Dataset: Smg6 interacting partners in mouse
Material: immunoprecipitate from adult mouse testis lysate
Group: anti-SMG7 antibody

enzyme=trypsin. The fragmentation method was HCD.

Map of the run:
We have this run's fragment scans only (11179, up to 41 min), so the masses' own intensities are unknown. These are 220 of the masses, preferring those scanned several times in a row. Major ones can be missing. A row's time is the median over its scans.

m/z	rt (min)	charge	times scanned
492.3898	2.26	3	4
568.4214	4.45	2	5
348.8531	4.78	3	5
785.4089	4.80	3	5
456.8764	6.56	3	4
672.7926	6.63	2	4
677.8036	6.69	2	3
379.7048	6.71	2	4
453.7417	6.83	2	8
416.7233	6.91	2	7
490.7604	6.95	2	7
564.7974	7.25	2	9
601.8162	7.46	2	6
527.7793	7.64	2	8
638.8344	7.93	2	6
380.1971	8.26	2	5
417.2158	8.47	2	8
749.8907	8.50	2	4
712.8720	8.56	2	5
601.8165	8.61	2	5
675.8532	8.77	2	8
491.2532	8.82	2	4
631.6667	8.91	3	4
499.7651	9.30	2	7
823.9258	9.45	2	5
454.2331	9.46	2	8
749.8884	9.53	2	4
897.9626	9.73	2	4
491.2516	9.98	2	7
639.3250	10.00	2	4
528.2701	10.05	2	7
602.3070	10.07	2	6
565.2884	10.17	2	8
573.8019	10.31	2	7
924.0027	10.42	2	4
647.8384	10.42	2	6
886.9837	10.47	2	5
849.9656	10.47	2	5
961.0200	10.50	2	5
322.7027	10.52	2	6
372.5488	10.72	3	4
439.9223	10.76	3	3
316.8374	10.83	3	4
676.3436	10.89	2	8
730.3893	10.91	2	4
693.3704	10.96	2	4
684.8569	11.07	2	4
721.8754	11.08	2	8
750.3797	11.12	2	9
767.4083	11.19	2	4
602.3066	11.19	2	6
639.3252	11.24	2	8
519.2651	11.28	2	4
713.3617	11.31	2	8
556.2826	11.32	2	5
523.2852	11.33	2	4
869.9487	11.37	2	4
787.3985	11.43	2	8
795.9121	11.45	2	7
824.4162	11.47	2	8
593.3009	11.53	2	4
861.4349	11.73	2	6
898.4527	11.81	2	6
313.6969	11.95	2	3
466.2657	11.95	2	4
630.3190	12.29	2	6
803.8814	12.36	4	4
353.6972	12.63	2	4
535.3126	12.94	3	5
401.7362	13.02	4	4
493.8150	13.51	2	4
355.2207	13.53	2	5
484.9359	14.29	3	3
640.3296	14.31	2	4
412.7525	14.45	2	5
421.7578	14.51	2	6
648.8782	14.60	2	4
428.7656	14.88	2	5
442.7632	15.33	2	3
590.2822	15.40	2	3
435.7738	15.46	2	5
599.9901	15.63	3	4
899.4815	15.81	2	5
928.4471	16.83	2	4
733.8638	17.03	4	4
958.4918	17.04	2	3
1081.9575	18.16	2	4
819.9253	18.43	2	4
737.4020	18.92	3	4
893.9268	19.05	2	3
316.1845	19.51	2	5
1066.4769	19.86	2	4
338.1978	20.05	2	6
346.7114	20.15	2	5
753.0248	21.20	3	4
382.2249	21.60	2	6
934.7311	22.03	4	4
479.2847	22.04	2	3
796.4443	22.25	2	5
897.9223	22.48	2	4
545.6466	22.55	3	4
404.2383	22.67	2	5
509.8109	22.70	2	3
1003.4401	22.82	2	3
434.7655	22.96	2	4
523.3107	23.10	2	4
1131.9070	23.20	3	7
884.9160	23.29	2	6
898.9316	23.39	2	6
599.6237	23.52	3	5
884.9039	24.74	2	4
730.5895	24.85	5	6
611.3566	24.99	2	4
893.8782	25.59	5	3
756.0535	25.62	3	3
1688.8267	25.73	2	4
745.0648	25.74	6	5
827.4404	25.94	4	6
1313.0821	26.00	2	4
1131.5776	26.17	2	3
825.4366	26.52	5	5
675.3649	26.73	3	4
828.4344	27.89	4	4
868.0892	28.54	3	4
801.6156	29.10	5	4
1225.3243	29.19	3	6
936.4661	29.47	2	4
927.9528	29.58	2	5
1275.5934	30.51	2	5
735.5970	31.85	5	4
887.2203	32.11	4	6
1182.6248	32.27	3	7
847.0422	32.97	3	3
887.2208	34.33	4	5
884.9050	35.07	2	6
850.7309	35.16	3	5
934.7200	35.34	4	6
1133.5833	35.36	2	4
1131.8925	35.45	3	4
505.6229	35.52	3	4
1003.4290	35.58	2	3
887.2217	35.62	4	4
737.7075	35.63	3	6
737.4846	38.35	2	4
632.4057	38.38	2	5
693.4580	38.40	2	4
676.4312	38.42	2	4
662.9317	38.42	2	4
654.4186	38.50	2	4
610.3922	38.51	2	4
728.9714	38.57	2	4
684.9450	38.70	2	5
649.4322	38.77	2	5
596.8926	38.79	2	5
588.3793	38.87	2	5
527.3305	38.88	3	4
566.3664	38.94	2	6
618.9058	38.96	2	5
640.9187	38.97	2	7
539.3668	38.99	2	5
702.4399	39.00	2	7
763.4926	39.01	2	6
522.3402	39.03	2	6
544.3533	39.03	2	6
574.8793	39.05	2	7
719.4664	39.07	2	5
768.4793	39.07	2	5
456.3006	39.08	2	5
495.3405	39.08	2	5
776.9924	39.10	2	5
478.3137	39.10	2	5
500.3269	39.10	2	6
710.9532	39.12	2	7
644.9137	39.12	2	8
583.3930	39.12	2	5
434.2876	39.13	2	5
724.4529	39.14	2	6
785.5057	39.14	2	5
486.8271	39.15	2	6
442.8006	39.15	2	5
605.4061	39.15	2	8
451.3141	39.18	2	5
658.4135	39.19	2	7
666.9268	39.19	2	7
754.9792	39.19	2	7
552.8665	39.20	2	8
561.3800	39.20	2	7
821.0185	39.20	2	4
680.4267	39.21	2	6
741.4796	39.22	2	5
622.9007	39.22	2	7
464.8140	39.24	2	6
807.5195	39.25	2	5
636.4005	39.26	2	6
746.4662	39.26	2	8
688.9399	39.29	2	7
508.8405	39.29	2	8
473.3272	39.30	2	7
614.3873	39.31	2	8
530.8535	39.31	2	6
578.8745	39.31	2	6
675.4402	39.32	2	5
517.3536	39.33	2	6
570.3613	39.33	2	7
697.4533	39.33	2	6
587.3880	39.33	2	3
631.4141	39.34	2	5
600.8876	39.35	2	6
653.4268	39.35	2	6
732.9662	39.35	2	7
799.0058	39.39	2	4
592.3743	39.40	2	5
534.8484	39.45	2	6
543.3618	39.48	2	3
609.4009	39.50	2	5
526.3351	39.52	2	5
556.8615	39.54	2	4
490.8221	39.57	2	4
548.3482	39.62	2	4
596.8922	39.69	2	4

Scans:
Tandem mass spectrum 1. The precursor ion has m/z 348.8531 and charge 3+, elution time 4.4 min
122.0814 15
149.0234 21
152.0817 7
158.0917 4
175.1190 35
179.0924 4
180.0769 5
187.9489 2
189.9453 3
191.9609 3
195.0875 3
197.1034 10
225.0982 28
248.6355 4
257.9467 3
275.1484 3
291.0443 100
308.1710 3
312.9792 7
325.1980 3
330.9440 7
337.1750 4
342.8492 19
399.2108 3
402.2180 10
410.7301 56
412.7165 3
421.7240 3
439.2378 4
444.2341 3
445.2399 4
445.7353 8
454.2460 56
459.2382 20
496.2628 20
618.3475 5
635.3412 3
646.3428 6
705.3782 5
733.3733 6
Peak labels:
ion	m/z
y1 +R	175.12
y3 +SH	399.21
y4 +P	496.26
y4++	248.64
y7++ +PAR	410.73
y8++ +S	454.25
b2 +HS	225.10
b5++ +PAR	275.15
b6 +P	646.34
b7 +S	733.37
y1-NH3	158.09
y5-NH3	635.34
y7-NH3++	402.22
y8-H2O++	445.24
y8-NH3++	445.74
a2	197.10
a6	618.35
a7	705.38
prec-H2O+++	342.85
internal-PAR	325.20
Putative IDs:
#1 HSPARPSHR (prob. 99%)
Source protein: Nuclear transition protein 2 (Tnp2, P11378)

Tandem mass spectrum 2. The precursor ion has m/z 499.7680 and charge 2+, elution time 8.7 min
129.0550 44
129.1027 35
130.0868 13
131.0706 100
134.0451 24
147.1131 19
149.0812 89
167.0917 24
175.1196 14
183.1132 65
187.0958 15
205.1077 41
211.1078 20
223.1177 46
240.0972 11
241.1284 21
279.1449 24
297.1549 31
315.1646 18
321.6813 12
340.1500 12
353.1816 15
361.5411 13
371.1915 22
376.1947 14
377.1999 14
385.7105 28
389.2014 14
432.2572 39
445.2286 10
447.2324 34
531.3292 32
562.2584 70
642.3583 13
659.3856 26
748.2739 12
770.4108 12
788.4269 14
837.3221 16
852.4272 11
Peak labels:
ion	m/z
y1 +K	147.11
y3 +RE	432.26
y4 +V	531.33
y5 +Q	659.39
y6 +E	788.43
b2 +[Gln->pyro-Glu]-QV	211.11
b3 +E	340.15
b7	852.43
y1-H2O	129.10
y1-NH3	130.09
y5-NH3	642.36
y5-NH3++	321.68
y6-H2O	770.41
y6-H2O++	385.71
a2	183.11
Putative IDs:
#1 [Gln->pyro-Glu]-QVEQVREK (prob. 99%)
Source protein: Dipeptidase 3 (Dpep3, Q9DA79)

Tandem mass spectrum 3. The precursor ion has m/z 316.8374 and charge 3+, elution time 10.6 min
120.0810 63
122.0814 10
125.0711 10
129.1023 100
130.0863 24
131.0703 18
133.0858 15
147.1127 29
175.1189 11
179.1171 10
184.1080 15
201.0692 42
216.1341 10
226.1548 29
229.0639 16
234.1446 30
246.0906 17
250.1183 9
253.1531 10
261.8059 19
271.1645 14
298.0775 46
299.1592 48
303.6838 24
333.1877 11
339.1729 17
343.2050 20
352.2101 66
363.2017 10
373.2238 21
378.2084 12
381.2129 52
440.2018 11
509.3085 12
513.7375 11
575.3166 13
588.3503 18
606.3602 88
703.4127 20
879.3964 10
Peak labels:
ion	m/z
y1 +K	147.11
y2 +S	234.14
y3 +F	381.21
y4 +K	509.31
y5 +P	606.36
y5++	303.68
y6 +P	703.41
y6++	352.21
b2 +MN	246.09
y1-H2O	129.10
y1-NH3	130.09
y2-H2O	216.13
y3-H2O	363.20
y5-H2O	588.35
y6-H2O++	343.21
b2-NH3	229.06
internal-PK	226.15
internal-PKF	373.22
imm F	120.08
Putative IDs:
#1 MNPPKFSK (prob. 99%)
Source protein: Myosin-11 (Myh11, O08638) (or a close relative)

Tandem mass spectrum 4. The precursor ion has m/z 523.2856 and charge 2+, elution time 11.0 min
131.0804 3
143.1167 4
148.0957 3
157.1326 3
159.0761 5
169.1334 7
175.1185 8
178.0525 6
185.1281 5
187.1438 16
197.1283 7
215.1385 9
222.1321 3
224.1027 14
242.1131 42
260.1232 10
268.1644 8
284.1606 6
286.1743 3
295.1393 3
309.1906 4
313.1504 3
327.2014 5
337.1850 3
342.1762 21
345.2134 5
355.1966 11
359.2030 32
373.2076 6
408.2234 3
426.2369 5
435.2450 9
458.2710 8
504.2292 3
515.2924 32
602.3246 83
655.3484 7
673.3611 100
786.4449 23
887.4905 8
Peak labels:
ion	m/z
y1 +R	175.12
y3 +PS	359.20
y4 +V	458.27
y5 +G	515.29
y6 +S	602.32
y7 +A	673.36
y7++	337.19
y8 +L	786.44
y9 +T	887.49
b2 +AS	159.08
b3 +T	260.12
b4 +L	373.21
y3-NH3	342.18
y7-H2O	655.35
y9-H2O++	435.25
b3-H2O	242.11
b4-H2O	355.20
b5-H2O	426.24
a2	131.08
a4	345.21
internal-LA-CO	157.13
internal-VP-CO	169.13
internal-LA	185.13
internal-TL-CO	187.14
internal-VP	197.13
internal-TL	215.14
internal-TLA-H2O	268.16
internal-VPS	284.16
internal-TLA	286.17
Putative IDs:
#1 ASTLASGVPSR (prob. 99%)

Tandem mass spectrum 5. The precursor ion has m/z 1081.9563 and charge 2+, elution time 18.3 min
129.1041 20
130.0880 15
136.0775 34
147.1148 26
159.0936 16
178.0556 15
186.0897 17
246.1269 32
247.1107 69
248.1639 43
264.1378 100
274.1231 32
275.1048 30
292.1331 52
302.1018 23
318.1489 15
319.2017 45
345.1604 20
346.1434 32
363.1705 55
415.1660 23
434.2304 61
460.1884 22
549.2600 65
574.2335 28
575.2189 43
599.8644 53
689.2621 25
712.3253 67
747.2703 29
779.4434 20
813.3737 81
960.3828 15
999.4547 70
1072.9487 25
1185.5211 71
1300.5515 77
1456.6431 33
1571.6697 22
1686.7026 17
Peak labels:
ion	m/z
y1 +K	147.11
y2 +T	248.16
y3 +A	319.20
y4 +D	434.23
y5 +D	549.26
y6 +Y	712.33
y7 +T	813.37
y8 +W	999.45
y10 +GE	1185.52
y11 +D	1300.55
y13 +GV	1456.64
y14 +N[Deamidated]	1571.67
y15 +D	1686.70
b2 +QY	292.13
b3 +A	363.17
y1-H2O	129.10
y1-NH3	130.09
b2-H2O	274.12
b2-NH3	275.10
b3-H2O	345.16
b3-NH3	346.14
b4-NH3	460.19
b5-H2O	574.23
b5-NH3	575.22
b6-H2O	689.26
b7-NH3	747.27
b9-H2O	960.38
a2	264.14
prec-H2O++	1072.95
internal-AN	186.09
internal-DGE	302.10
imm Y	136.08
imm W	159.09
Putative IDs:
#1 QYANDN[Deamidated]GVDGEWTYDDATK (prob. 98%)
Source protein: Immunoglobulin G-binding protein G (spg, P06654, Streptococcus sp.), a common contaminant

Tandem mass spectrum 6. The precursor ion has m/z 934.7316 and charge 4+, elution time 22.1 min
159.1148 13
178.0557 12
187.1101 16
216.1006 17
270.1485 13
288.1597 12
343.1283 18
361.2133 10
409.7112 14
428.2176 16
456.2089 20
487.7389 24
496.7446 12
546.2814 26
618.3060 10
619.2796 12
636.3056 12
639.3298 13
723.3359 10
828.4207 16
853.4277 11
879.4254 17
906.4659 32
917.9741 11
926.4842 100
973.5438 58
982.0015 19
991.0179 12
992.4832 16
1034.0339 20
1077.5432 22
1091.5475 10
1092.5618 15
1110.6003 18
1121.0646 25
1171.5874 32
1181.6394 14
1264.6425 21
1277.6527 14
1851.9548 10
Peak labels:
ion	m/z
y3 +VDK	361.21
y9	973.54
y10 +H	1110.60
y11 +A	1181.64
y15++	828.42
y17 +PV	1851.95
y17++	926.48
y19++ +SQ	1034.03
y20++ +S	1077.54
y21++ +S	1121.06
y22++ +T	1171.59
y24++ +SV	1264.64
b2 +QS	216.10
b6	636.31
b7 +S	723.34
y17-NH3++	917.97
y18-NH3++	982.00
b4-NH3	343.13
b5-NH3	456.21
b6-NH3	619.28
b10-H2O	992.48
b11-H2O	1091.55
b13-H2O	1277.65
internal-SV-CO	159.11
internal-SV	187.11
internal-PAT	270.15
internal-SLS	288.16
Putative IDs:
#1 QSSGLYSLSSVVSVTSSSQPVTC[Carbamidomethyl]NVAHPATNTKVDK (prob. 90%)

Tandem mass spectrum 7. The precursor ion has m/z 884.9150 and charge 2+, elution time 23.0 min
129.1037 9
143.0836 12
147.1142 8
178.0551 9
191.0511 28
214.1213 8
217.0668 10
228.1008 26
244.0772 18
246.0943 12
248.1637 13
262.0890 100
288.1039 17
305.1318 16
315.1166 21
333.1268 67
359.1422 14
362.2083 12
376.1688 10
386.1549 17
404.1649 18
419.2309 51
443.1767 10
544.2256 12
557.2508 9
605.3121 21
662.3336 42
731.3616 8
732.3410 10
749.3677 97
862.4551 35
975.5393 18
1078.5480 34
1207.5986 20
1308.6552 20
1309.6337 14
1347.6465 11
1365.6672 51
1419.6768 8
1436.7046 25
Peak labels:
ion	m/z
y1 +K	147.11
y2 +T	248.16
y3 +N	362.21
y4 +G	419.23
y5 +W	605.31
y6 +G	662.33
y7 +S	749.37
y8 +I	862.46
y9 +L	975.54
y10 +C	1078.55
y11 +E	1207.60
y13 +GT	1365.67
y14 +A	1436.70
b2 +SC	191.05
b3 +A	262.09
b4 +A	333.13
b5 +A	404.16
y1-H2O	129.10
y7-H2O	731.36
y7-NH3	732.34
y13-H2O	1347.65
y14-NH3	1419.68
b3-H2O	244.08
b4-H2O	315.12
b5-H2O	386.15
b6-H2O	443.18
b7-H2O	544.23
a4	305.13
a5	376.17
internal-AA	143.08
internal-AAA	214.12
internal-CAA	246.09
Putative IDs:
#1 SCAAAGTECLISGWGNTK (prob. 90%)
Source protein: Trypsin (P00761, Sus scrofa), a common contaminant

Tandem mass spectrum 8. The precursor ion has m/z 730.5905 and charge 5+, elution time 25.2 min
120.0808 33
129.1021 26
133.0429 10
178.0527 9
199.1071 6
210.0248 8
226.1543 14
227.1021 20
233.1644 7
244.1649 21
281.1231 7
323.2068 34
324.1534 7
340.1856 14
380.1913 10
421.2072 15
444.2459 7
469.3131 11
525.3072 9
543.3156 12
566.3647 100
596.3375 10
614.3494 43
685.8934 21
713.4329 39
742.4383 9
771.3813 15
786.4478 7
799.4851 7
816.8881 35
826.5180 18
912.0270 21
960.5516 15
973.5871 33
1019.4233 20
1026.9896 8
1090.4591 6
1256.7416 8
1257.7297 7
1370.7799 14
Peak labels:
ion	m/z
y2 +PK	244.16
y4 +PK	469.31
y5 +P	566.36
y6 +F	713.43
y7 +I	826.52
y8 +F	973.59
y11 +PSV	1256.74
y13 +GG	1370.78
y13++	685.89
y14++ +L	742.44
y17++ +PEL	912.03
y18++ +P	960.55
b4	444.25
b5 +V	543.32
b6 +A	614.35
b15++	816.89
b19++	1026.99
y1-H2O	129.10
y2-H2O	226.15
b5-H2O	525.31
b6-H2O	596.34
internal-PT	199.11
internal-PE	227.10
internal-PPK	323.21
internal-PPE	324.15
internal-PEL	340.19
internal-PPPE	421.21
imm F	120.08
imm C(cam)	133.04
Putative IDs:
#1 VDKTVAPSTC[Carbamidomethyl]SKPTC[Carbamidomethyl]PPPELLGGPSVFIFPPKPK (prob. 90%)

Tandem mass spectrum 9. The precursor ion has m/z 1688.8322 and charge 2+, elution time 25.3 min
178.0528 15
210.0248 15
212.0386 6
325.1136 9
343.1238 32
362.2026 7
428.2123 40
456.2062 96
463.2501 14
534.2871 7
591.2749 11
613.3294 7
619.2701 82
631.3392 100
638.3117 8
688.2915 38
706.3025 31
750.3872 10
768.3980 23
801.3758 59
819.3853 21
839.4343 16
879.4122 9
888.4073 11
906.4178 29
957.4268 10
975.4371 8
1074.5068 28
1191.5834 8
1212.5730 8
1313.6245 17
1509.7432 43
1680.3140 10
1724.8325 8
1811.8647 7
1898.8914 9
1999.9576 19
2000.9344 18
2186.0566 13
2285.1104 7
Peak labels:
ion	m/z
y3 +NTK	362.20
y4 +T	463.25
y5 +A	534.29
y6 +P	631.34
y7 +H	768.40
y8 +A	839.43
y11 +C[Carbamidomethyl]NV	1212.57
y12 +T	1313.62
y14 +PV	1509.74
y16 +SQ	1724.83
y17 +S	1811.86
y18 +S	1898.89
y19 +T	1999.96
y21 +SV	2186.06
y22 +V	2285.11
b4	343.12
b5 +L	456.21
b6 +Y	619.27
b7 +S	706.30
b8 +L	819.39
b9 +S	906.42
b12 +SVV	1191.58
y6-H2O	613.33
y7-H2O	750.39
b4-H2O	325.11
b7-H2O	688.29
b8-H2O	801.38
b9-H2O	888.41
b10-H2O	975.44
b11-H2O	1074.51
a5	428.21
a6	591.27
prec-NH3++	1680.31
Putative IDs:
#1 [Gln->pyro-Glu]-QSSGLYSLSSVVSVTSSSQPVTC[Carbamidomethyl]NVAHPATNTK (prob. 99%)

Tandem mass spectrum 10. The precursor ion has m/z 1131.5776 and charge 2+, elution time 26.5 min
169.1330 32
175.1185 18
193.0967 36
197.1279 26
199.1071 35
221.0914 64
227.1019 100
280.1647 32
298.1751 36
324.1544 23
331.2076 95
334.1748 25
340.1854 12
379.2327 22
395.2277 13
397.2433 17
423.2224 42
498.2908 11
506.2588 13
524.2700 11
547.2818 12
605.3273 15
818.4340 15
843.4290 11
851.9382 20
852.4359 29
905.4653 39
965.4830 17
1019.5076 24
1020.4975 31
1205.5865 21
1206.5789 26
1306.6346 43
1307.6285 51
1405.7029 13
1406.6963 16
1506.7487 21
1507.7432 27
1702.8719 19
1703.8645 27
Peak labels:
ion	m/z
y1 +R	175.12
y3 +GV	331.21
y5 +TN[Deamidated]	547.28
y8 +GTL	818.43
y9 +S	905.47
y10 +N	1019.51
y11 +W	1205.59
y12 +T	1306.63
y13 +V	1405.70
y14 +T	1506.75
y16 +PV	1702.87
y16++	851.94
b2 +GY	221.09
b3 +L	334.17
y16-NH3++	843.43
a2	193.10
internal-PV-CO	169.13
internal-PV	197.13
internal-PE-CO	199.11
internal-PE	227.10
internal-PVT-H2O	280.16
internal-PVT	298.18
internal-PEP	324.15
internal-LPE	340.19
internal-PVTV	397.24
internal-PEPV	423.22
internal-PVTVT	498.29
internal-PEPVT	524.27
y16++ iso1	852.44
y12 iso1	1307.63
y13 iso1	1406.70
y14 iso1	1507.74
y16 iso1	1703.86
Putative IDs:
#1 GYLPEPVTVTWNSGTLTN[Deamidated]GVR (prob. 98%)

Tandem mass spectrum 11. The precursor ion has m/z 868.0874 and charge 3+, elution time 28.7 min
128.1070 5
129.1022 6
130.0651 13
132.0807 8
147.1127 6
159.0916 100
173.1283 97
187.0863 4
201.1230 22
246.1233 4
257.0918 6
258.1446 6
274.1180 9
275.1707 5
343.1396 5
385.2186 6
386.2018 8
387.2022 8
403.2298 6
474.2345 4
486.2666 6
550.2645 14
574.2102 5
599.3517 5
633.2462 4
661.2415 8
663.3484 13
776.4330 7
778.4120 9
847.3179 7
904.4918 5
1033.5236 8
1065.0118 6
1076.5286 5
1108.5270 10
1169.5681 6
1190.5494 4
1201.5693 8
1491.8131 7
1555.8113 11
Peak labels:
ion	m/z
y1 +K	147.11
y2 +Q	275.17
y3 +Q	403.23
y4 +M[Oxidation]	550.26
y5 +L	663.35
y6 +L	776.43
y7 +Q	904.49
y14	1555.81
y14++	778.41
y19++	1065.01
y20++ +S	1108.53
y21++ +W	1201.57
b2 +SI	201.12
b3 +W	387.20
b4 +S	474.23
y1-H2O	129.10
y2-NH3	258.14
y3-H2O	385.22
y3-NH3	386.20
y4-CH4SO	486.27
y5-CH4SO	599.35
y14-CH4SO	1491.81
y20-CH4SO++	1076.53
y21-CH4SO++	1169.57
a2	173.13
internal-WS-CO	246.12
internal-WS	274.12
imm W	159.09
Putative IDs:
#1 SIWSSSMMHPGPSALEQLLM[Oxidation]QQK (prob. 99%)
Source protein: Nonsense-mediated mRNA decay factor SMG7 (Smg7, Q5RJH6)

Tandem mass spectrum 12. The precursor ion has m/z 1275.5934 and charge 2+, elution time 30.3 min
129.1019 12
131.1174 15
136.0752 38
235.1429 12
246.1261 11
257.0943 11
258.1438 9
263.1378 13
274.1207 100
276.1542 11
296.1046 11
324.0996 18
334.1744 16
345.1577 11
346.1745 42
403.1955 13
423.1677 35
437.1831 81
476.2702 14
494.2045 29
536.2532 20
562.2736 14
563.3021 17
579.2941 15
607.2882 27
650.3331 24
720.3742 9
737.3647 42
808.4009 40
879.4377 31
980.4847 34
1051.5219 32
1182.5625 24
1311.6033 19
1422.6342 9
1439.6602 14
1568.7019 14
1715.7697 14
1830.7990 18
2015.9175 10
Peak labels:
ion	m/z
y2 +EK	276.15
y4 +SL	476.27
y5 +S	563.30
y6 +S	650.33
y7 +S	737.36
y8 +A	808.40
y9 +A	879.44
y10 +T	980.48
y11 +A	1051.52
y12 +M	1182.56
y13 +E	1311.60
y14 +Q	1439.66
y15 +E	1568.70
y16 +F	1715.77
y17 +D	1830.80
b2 +LC[Carbamidomethyl]	274.12
b3 +Y	437.18
b4 +V	536.25
b5 +A	607.29
b6 +L	720.37
y1-H2O	129.10
y2-H2O	258.14
y14-NH3	1422.63
a2	246.13
a5	579.29
internal-YV-CO	235.14
internal-YV	263.14
internal-C[Carbamidomethyl]Y-CO	296.10
internal-C[Carbamidomethyl]Y	324.10
internal-YVA	334.17
internal-C[Carbamidomethyl]YV	423.17
internal-C[Carbamidomethyl]YVA	494.20
imm Y	136.08
Putative IDs:
#1 LC[Carbamidomethyl]YVALDFEQEMATAASSSSLEK (prob. 99%)
Source protein: Actin, cytoplasmic 2 (Actg1, P63260) (or a close relative)

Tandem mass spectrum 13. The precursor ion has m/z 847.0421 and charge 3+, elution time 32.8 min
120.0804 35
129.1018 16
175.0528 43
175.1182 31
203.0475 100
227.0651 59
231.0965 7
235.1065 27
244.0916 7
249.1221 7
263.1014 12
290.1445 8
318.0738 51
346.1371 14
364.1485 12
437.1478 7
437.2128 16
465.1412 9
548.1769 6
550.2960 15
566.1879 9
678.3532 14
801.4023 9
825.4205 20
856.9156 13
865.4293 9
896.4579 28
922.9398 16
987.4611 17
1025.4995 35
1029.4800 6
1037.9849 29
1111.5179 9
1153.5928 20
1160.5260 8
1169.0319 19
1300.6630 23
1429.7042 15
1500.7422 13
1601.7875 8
Peak labels:
ion	m/z
y1 +R	175.12
y2 +D	290.14
y3 +F	437.21
y4 +L	550.30
y5 +Q	678.35
y6 +F	825.42
y7 +A	896.46
y8 +E	1025.50
y9 +K	1153.59
y10 +F	1300.66
y11 +E	1429.70
y12 +A	1500.74
y13 +T	1601.79
y13++	801.40
y14++ +Q	865.43
y15++ +D	922.94
y16++ +E	987.46
y17++ +T	1037.98
y18++ +F	1111.52
y19++ +D	1169.03
b1 +[Acetyl]-C[Carbamidomethyl]	203.05
b2 +D	318.07
b3 +F	465.14
b4 +T	566.19
y14-NH3++	856.92
y17-NH3++	1029.48
y19-NH3++	1160.53
b4-H2O	548.18
a1	175.05
a3	437.15
internal-TE	231.10
internal-DF-CO	235.11
internal-DQ	244.09
internal-FT	249.12
internal-DF	263.10
internal-DFT-H2O	346.14
internal-DFT	364.15
imm F	120.08
Putative IDs:
#1 [Acetyl]-C[Carbamidomethyl]DFTEDQTAEFKEAFQLFDR (prob. 99%)
Source protein: Myosin light polypeptide 6 (Myl6, Q60605)

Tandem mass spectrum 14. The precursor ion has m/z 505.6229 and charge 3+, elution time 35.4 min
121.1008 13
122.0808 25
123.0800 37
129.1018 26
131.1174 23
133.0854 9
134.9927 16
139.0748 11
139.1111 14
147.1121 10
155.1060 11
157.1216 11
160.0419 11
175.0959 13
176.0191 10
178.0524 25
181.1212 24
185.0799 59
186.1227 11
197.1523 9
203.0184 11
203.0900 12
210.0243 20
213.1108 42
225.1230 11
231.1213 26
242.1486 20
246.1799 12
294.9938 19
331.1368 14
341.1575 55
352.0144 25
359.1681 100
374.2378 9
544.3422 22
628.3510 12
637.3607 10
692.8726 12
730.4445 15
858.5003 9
Peak labels:
ion	m/z
y1 +K	147.11
y2 +V	246.18
y3 +Q	374.24
y5 +AV	544.34
y7 +SV	730.44
y8 +Q	858.50
y12++	637.36
b2 +LQ	242.15
y1-H2O	129.10
y12-H2O++	628.35
y13-NH3++	692.87
b2-NH3	225.12
Putative IDs:
#1 LQETGKQSVAVQVK (prob. 99%)
Source protein: Isoform 3 of Nonsense-mediated mRNA decay factor SMG7 (Smg7, Q5RJH6-3)

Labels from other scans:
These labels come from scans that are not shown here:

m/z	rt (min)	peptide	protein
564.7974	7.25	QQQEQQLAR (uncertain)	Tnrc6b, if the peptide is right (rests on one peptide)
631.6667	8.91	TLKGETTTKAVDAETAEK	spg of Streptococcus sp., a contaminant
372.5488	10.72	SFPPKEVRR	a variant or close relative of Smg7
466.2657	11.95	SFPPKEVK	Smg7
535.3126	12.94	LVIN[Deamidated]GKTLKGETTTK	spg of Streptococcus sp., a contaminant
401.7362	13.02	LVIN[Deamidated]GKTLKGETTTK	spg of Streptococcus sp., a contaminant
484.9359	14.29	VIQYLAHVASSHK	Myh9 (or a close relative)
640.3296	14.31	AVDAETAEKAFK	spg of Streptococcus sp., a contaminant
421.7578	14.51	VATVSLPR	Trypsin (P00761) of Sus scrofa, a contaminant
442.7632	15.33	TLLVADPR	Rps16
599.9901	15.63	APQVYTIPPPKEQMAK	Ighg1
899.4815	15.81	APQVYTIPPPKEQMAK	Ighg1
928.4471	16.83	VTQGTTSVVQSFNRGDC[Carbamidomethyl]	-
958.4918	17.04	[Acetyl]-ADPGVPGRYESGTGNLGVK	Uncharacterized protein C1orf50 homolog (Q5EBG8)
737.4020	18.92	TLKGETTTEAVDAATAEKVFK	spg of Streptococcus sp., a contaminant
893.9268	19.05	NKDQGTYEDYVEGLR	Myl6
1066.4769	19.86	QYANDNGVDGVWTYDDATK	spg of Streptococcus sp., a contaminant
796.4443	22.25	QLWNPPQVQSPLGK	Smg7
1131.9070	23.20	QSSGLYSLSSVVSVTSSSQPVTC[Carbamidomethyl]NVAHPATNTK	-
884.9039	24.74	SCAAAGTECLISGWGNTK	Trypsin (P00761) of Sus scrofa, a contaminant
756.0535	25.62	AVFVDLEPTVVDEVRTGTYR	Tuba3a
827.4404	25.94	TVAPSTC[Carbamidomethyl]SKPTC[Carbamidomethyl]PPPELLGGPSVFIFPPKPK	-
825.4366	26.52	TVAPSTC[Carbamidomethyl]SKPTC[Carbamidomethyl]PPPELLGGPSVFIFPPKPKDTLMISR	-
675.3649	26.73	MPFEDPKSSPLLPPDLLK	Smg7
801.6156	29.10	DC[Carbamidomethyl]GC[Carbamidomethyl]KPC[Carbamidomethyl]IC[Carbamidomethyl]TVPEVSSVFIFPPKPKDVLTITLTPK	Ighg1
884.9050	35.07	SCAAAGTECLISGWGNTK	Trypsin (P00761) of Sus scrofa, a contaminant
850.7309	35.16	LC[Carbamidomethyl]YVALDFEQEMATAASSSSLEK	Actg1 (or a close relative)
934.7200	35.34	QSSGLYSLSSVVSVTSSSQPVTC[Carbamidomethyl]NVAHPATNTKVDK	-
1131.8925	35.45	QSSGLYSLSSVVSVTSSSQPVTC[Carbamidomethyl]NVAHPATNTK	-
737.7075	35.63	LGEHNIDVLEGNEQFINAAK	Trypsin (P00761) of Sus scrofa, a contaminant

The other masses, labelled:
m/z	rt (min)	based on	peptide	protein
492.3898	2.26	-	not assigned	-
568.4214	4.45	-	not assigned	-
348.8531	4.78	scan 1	HSPARPSHR	Tnp2
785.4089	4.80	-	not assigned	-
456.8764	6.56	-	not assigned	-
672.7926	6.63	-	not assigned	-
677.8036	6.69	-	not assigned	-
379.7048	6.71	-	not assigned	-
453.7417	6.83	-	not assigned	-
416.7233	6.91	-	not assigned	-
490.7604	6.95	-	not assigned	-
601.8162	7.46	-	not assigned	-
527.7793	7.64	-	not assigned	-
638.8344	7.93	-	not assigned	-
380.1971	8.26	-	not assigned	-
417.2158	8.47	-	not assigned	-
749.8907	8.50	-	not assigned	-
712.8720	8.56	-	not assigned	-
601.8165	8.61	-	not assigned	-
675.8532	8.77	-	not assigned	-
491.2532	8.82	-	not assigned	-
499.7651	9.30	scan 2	[Gln->pyro-Glu]-QVEQVREK	Dpep3
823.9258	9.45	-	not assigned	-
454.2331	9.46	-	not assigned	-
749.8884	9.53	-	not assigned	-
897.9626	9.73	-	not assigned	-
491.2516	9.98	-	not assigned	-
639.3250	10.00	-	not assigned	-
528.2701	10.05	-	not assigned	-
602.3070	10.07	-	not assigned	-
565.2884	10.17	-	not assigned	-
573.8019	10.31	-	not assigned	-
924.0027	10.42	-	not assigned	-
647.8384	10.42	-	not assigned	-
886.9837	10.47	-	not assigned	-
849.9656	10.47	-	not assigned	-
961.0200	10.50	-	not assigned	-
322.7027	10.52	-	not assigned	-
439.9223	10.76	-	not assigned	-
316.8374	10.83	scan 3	MNPPKFSK	Myh11 (or a close relative)
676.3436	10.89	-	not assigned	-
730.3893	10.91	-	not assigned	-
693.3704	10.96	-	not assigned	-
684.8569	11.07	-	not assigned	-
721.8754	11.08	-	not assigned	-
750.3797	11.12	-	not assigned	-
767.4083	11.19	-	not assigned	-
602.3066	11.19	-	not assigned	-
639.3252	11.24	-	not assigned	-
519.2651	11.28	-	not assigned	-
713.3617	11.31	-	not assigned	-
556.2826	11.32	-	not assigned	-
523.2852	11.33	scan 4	ASTLASGVPSR	-
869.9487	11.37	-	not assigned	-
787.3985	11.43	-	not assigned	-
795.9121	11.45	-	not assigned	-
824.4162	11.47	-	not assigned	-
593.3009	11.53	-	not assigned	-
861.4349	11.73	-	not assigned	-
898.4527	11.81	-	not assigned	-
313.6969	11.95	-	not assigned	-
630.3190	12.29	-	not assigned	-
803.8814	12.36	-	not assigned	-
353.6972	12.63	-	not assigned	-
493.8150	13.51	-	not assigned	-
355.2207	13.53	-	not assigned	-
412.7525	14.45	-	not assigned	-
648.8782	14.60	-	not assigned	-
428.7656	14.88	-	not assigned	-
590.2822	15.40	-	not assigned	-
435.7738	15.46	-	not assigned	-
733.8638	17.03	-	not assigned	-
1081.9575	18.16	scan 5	QYANDN[Deamidated]GVDGEWTYDDATK	spg of Streptococcus sp., a contaminant
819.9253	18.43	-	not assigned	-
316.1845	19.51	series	probably a PEG-type polymer or detergent, in a series with steps of C2H4O	-
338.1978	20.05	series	probably a PEG-type polymer or detergent, in a series with steps of C2H4O	-
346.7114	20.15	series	probably a PEG-type polymer or detergent, in a series with steps of C2H4O	-
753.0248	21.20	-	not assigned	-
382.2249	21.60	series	probably a PEG-type polymer or detergent, in a series with steps of C2H4O	-
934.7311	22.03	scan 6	QSSGLYSLSSVVSVTSSSQPVTC[Carbamidomethyl]NVAHPATNTKVDK	-
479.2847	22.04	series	probably a PEG-type polymer or detergent, in a series with steps of C2H4O	-
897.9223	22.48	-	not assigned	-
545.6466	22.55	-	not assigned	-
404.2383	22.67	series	probably a PEG-type polymer or detergent, in a series with steps of C2H4O	-
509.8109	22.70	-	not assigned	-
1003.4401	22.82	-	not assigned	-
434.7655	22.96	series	probably a PEG-type polymer or detergent, in a series with steps of C2H4O	-
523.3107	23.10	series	probably a PEG-type polymer or detergent, in a series with steps of C2H4O	-
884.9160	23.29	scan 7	SCAAAGTECLISGWGNTK	Trypsin (P00761) of Sus scrofa, a contaminant
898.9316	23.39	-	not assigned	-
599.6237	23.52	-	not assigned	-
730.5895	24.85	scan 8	VDKTVAPSTC[Carbamidomethyl]SKPTC[Carbamidomethyl]PPPELLGGPSVFIFPPKPK	-
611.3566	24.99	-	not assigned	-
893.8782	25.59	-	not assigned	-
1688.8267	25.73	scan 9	[Gln->pyro-Glu]-QSSGLYSLSSVVSVTSSSQPVTC[Carbamidomethyl]NVAHPATNTK	-
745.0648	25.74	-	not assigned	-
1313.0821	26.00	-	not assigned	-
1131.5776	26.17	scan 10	GYLPEPVTVTWNSGTLTN[Deamidated]GVR	-
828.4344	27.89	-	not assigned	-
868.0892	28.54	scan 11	SIWSSSMMHPGPSALEQLLM[Oxidation]QQK	Smg7
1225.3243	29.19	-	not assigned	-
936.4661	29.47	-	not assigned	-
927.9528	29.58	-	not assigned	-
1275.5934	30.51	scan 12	LC[Carbamidomethyl]YVALDFEQEMATAASSSSLEK	Actg1 (or a close relative)
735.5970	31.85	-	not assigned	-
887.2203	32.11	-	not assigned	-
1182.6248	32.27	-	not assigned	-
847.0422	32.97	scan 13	[Acetyl]-C[Carbamidomethyl]DFTEDQTAEFKEAFQLFDR	Myl6
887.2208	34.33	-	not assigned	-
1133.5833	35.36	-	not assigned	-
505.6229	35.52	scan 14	LQETGKQSVAVQVK	Smg7
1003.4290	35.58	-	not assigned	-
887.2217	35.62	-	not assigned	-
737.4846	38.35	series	probably a PEG-type polymer or detergent, in a series with steps of C2H4O	-
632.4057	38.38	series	probably a PEG-type polymer or detergent, in a series with steps of C2H4O	-
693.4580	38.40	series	probably a PEG-type polymer or detergent, in a series with steps of C2H4O	-
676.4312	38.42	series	probably a PEG-type polymer or detergent, in a series with steps of C2H4O	-
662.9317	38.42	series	probably a PEG-type polymer or detergent, in a series with steps of C2H4O	-
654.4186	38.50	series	probably a PEG-type polymer or detergent, in a series with steps of C2H4O	-
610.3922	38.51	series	probably a PEG-type polymer or detergent, in a series with steps of C2H4O	-
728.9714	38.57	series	probably a PEG-type polymer or detergent, in a series with steps of C2H4O	-
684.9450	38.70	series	probably a PEG-type polymer or detergent, in a series with steps of C2H4O	-
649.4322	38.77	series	probably a PEG-type polymer or detergent, in a series with steps of C2H4O	-
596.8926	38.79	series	probably a PEG-type polymer or detergent, in a series with steps of C2H4O	-
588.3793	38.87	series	probably a PEG-type polymer or detergent, in a series with steps of C2H4O	-
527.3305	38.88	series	probably a PEG-type polymer or detergent, in a series with steps of C2H4O	-
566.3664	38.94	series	probably a PEG-type polymer or detergent, in a series with steps of C2H4O	-
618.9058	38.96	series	probably a PEG-type polymer or detergent, in a series with steps of C2H4O	-
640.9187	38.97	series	probably a PEG-type polymer or detergent, in a series with steps of C2H4O	-
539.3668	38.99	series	probably a PEG-type polymer or detergent, in a series with steps of C2H4O	-
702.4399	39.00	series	probably a PEG-type polymer or detergent, in a series with steps of C2H4O	-
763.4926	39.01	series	probably a PEG-type polymer or detergent, in a series with steps of C2H4O	-
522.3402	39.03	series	probably a PEG-type polymer or detergent, in a series with steps of C2H4O	-
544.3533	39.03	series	probably a PEG-type polymer or detergent, in a series with steps of C2H4O	-
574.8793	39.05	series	probably a PEG-type polymer or detergent, in a series with steps of C2H4O	-
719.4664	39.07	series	probably a PEG-type polymer or detergent, in a series with steps of C2H4O	-
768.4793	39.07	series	probably a PEG-type polymer or detergent, in a series with steps of C2H4O	-
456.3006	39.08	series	probably a PEG-type polymer or detergent, in a series with steps of C2H4O	-
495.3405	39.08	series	probably a PEG-type polymer or detergent, in a series with steps of C2H4O	-
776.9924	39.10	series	probably a PEG-type polymer or detergent, in a series with steps of C2H4O	-
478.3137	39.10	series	probably a PEG-type polymer or detergent, in a series with steps of C2H4O	-
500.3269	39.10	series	probably a PEG-type polymer or detergent, in a series with steps of C2H4O	-
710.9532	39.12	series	probably a PEG-type polymer or detergent, in a series with steps of C2H4O	-
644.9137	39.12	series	probably a PEG-type polymer or detergent, in a series with steps of C2H4O	-
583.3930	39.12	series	probably a PEG-type polymer or detergent, in a series with steps of C2H4O	-
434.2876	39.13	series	probably a PEG-type polymer or detergent, in a series with steps of C2H4O	-
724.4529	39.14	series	probably a PEG-type polymer or detergent, in a series with steps of C2H4O	-
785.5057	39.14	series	probably a PEG-type polymer or detergent, in a series with steps of C2H4O	-
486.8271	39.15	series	probably a PEG-type polymer or detergent, in a series with steps of C2H4O	-
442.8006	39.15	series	probably a PEG-type polymer or detergent, in a series with steps of C2H4O	-
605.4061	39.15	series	probably a PEG-type polymer or detergent, in a series with steps of C2H4O	-
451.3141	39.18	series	probably a PEG-type polymer or detergent, in a series with steps of C2H4O	-
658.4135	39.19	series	probably a PEG-type polymer or detergent, in a series with steps of C2H4O	-
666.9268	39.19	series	probably a PEG-type polymer or detergent, in a series with steps of C2H4O	-
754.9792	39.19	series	probably a PEG-type polymer or detergent, in a series with steps of C2H4O	-
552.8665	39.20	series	probably a PEG-type polymer or detergent, in a series with steps of C2H4O	-
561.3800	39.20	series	probably a PEG-type polymer or detergent, in a series with steps of C2H4O	-
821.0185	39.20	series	probably a PEG-type polymer or detergent, in a series with steps of C2H4O	-
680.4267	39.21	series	probably a PEG-type polymer or detergent, in a series with steps of C2H4O	-
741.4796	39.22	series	probably a PEG-type polymer or detergent, in a series with steps of C2H4O	-
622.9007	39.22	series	probably a PEG-type polymer or detergent, in a series with steps of C2H4O	-
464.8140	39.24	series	probably a PEG-type polymer or detergent, in a series with steps of C2H4O	-
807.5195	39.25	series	probably a PEG-type polymer or detergent, in a series with steps of C2H4O	-
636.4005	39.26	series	probably a PEG-type polymer or detergent, in a series with steps of C2H4O	-
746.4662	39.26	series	probably a PEG-type polymer or detergent, in a series with steps of C2H4O	-
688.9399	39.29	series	probably a PEG-type polymer or detergent, in a series with steps of C2H4O	-
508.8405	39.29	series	probably a PEG-type polymer or detergent, in a series with steps of C2H4O	-
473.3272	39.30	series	probably a PEG-type polymer or detergent, in a series with steps of C2H4O	-
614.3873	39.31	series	probably a PEG-type polymer or detergent, in a series with steps of C2H4O	-
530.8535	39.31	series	probably a PEG-type polymer or detergent, in a series with steps of C2H4O	-
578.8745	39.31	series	probably a PEG-type polymer or detergent, in a series with steps of C2H4O	-
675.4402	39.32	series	probably a PEG-type polymer or detergent, in a series with steps of C2H4O	-
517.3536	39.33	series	probably a PEG-type polymer or detergent, in a series with steps of C2H4O	-
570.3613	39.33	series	probably a PEG-type polymer or detergent, in a series with steps of C2H4O	-
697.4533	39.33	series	probably a PEG-type polymer or detergent, in a series with steps of C2H4O	-
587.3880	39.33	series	probably a PEG-type polymer or detergent, in a series with steps of C2H4O	-
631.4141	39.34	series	probably a PEG-type polymer or detergent, in a series with steps of C2H4O	-
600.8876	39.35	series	probably a PEG-type polymer or detergent, in a series with steps of C2H4O	-
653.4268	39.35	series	probably a PEG-type polymer or detergent, in a series with steps of C2H4O	-
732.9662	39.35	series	probably a PEG-type polymer or detergent, in a series with steps of C2H4O	-
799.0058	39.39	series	probably a PEG-type polymer or detergent, in a series with steps of C2H4O	-
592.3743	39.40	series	probably a PEG-type polymer or detergent, in a series with steps of C2H4O	-
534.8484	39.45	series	probably a PEG-type polymer or detergent, in a series with steps of C2H4O	-
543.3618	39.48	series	probably a PEG-type polymer or detergent, in a series with steps of C2H4O	-
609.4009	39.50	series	probably a PEG-type polymer or detergent, in a series with steps of C2H4O	-
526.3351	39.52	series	probably a PEG-type polymer or detergent, in a series with steps of C2H4O	-
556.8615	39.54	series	probably a PEG-type polymer or detergent, in a series with steps of C2H4O	-
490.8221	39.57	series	probably a PEG-type polymer or detergent, in a series with steps of C2H4O	-
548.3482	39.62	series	probably a PEG-type polymer or detergent, in a series with steps of C2H4O	-
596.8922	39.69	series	probably a PEG-type polymer or detergent, in a series with steps of C2H4O	-

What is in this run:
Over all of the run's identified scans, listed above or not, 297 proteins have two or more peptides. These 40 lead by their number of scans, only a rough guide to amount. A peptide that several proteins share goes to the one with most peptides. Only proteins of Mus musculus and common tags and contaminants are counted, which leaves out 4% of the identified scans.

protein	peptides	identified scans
Inositol 1,4,5-trisphosphate-gated calcium channel ITPR2 (Itpr2, Q9Z329)	187	355
Myosin-11 (Myh11, O08638)	179	328
Nonsense-mediated mRNA decay factor SMG7 (Smg7, Q5RJH6)	76	228
Myosin-9 (Myh9, Q8VDD5)	105	160
Inositol 1,4,5-trisphosphate-gated calcium channel ITPR1 (Itpr1, P11881)	85	137
Actin, cytoplasmic 2 (Actg1, P63260)	40	134
Immunoglobulin G-binding protein G (spg, P06654, Streptococcus sp.), a common contaminant	29	134
Myosin-10 (Myh10, Q61879)	83	118
Heat shock-related 70 kDa protein 2 (Hspa2, P17156)	50	106
Nonsense-mediated mRNA decay factor SMG5 (Smg5, Q6ZPY2)	38	92
Trypsin (P00761, Sus scrofa), a common contaminant	10	91
RIKEN cDNA 4930407I10 gene (4930407I10Rik, D3Z5T8)	57	84
Ig gamma-1 chain C region, membrane-bound form (Ighg1, P01869)	17	73
Albumin (ALB, P02769, Bos taurus), a common contaminant	34	55
Keratin, type II cytoskeletal 1 (KRT1, P04264, Homo sapiens), a common contaminant	32	51
Isoform 2 of Protein RUFY3 (Rufy3, Q9D394-2) (or a close relative)	38	50
Myosin light polypeptide 6 (Myl6, Q60605)	18	50
Regulator of nonsense transcripts 1 (Upf1, Q9EPU0)	31	41
Vimentin (Vim, P20152)	29	41
Heat shock cognate 71 kDa protein (Hspa8, P63017)	25	40
Tubulin alpha-1A chain (Tuba1a, P68369) (or a close relative)	23	40
Tubulin beta-4B chain (Tubb4b, P68372)	17	40
Adenosylhomocysteinase (Ahcy, P50247)	24	39
Isoform 2 of Tropomyosin alpha-3 chain (Tpm3, P21107-2) (or a close relative)	26	38
Polyadenylate-binding protein 1 (Pabpc1, P29341)	25	38
Pyruvate dehydrogenase E1 component subunit alpha, testis-specific form, mitochondrial (Pdha2, P35487)	26	36
Paraspeckle component 1 (Pspc1, Q8R326)	28	35
Ras-associating and dilute domain-containing protein (Radil, Q69Z89)	27	34
Keratin, type I cytoskeletal 10 (KRT10, P13645, Homo sapiens), a common contaminant	20	34
Dihydrolipoyllysine-residue acetyltransferase component of pyruvate dehydrogenase complex, mitochondrial (Dlat, Q8BMF4)	18	33
Uncharacterized protein C1orf50 homolog (Q5EBG8)	16	33
Progranulin (Grn, P28798)	19	31
Anti-colorectal carcinoma light chain (Q7TS98)	13	30
Rho GTPase-activating protein 29 (Arhgap29, Q8CGF1)	23	28
Heterogeneous nuclear ribonucleoprotein M (Hnrnpm, Q9D0E1)	21	27
Y-box-binding protein 2 (Ybx2, Q9Z2C8)	17	27
Unconventional myosin-VI (Myo6, Q64331)	24	26
Large ribosomal subunit protein uL4 (Rpl4, Q9D8E6)	20	25
Keratin, type I cytoskeletal 9 (KRT9, P35527, Homo sapiens), a common contaminant	16	24
Keratin, type II cytoskeletal 2 epidermal (KRT2, P35908, Homo sapiens), a common contaminant	21	23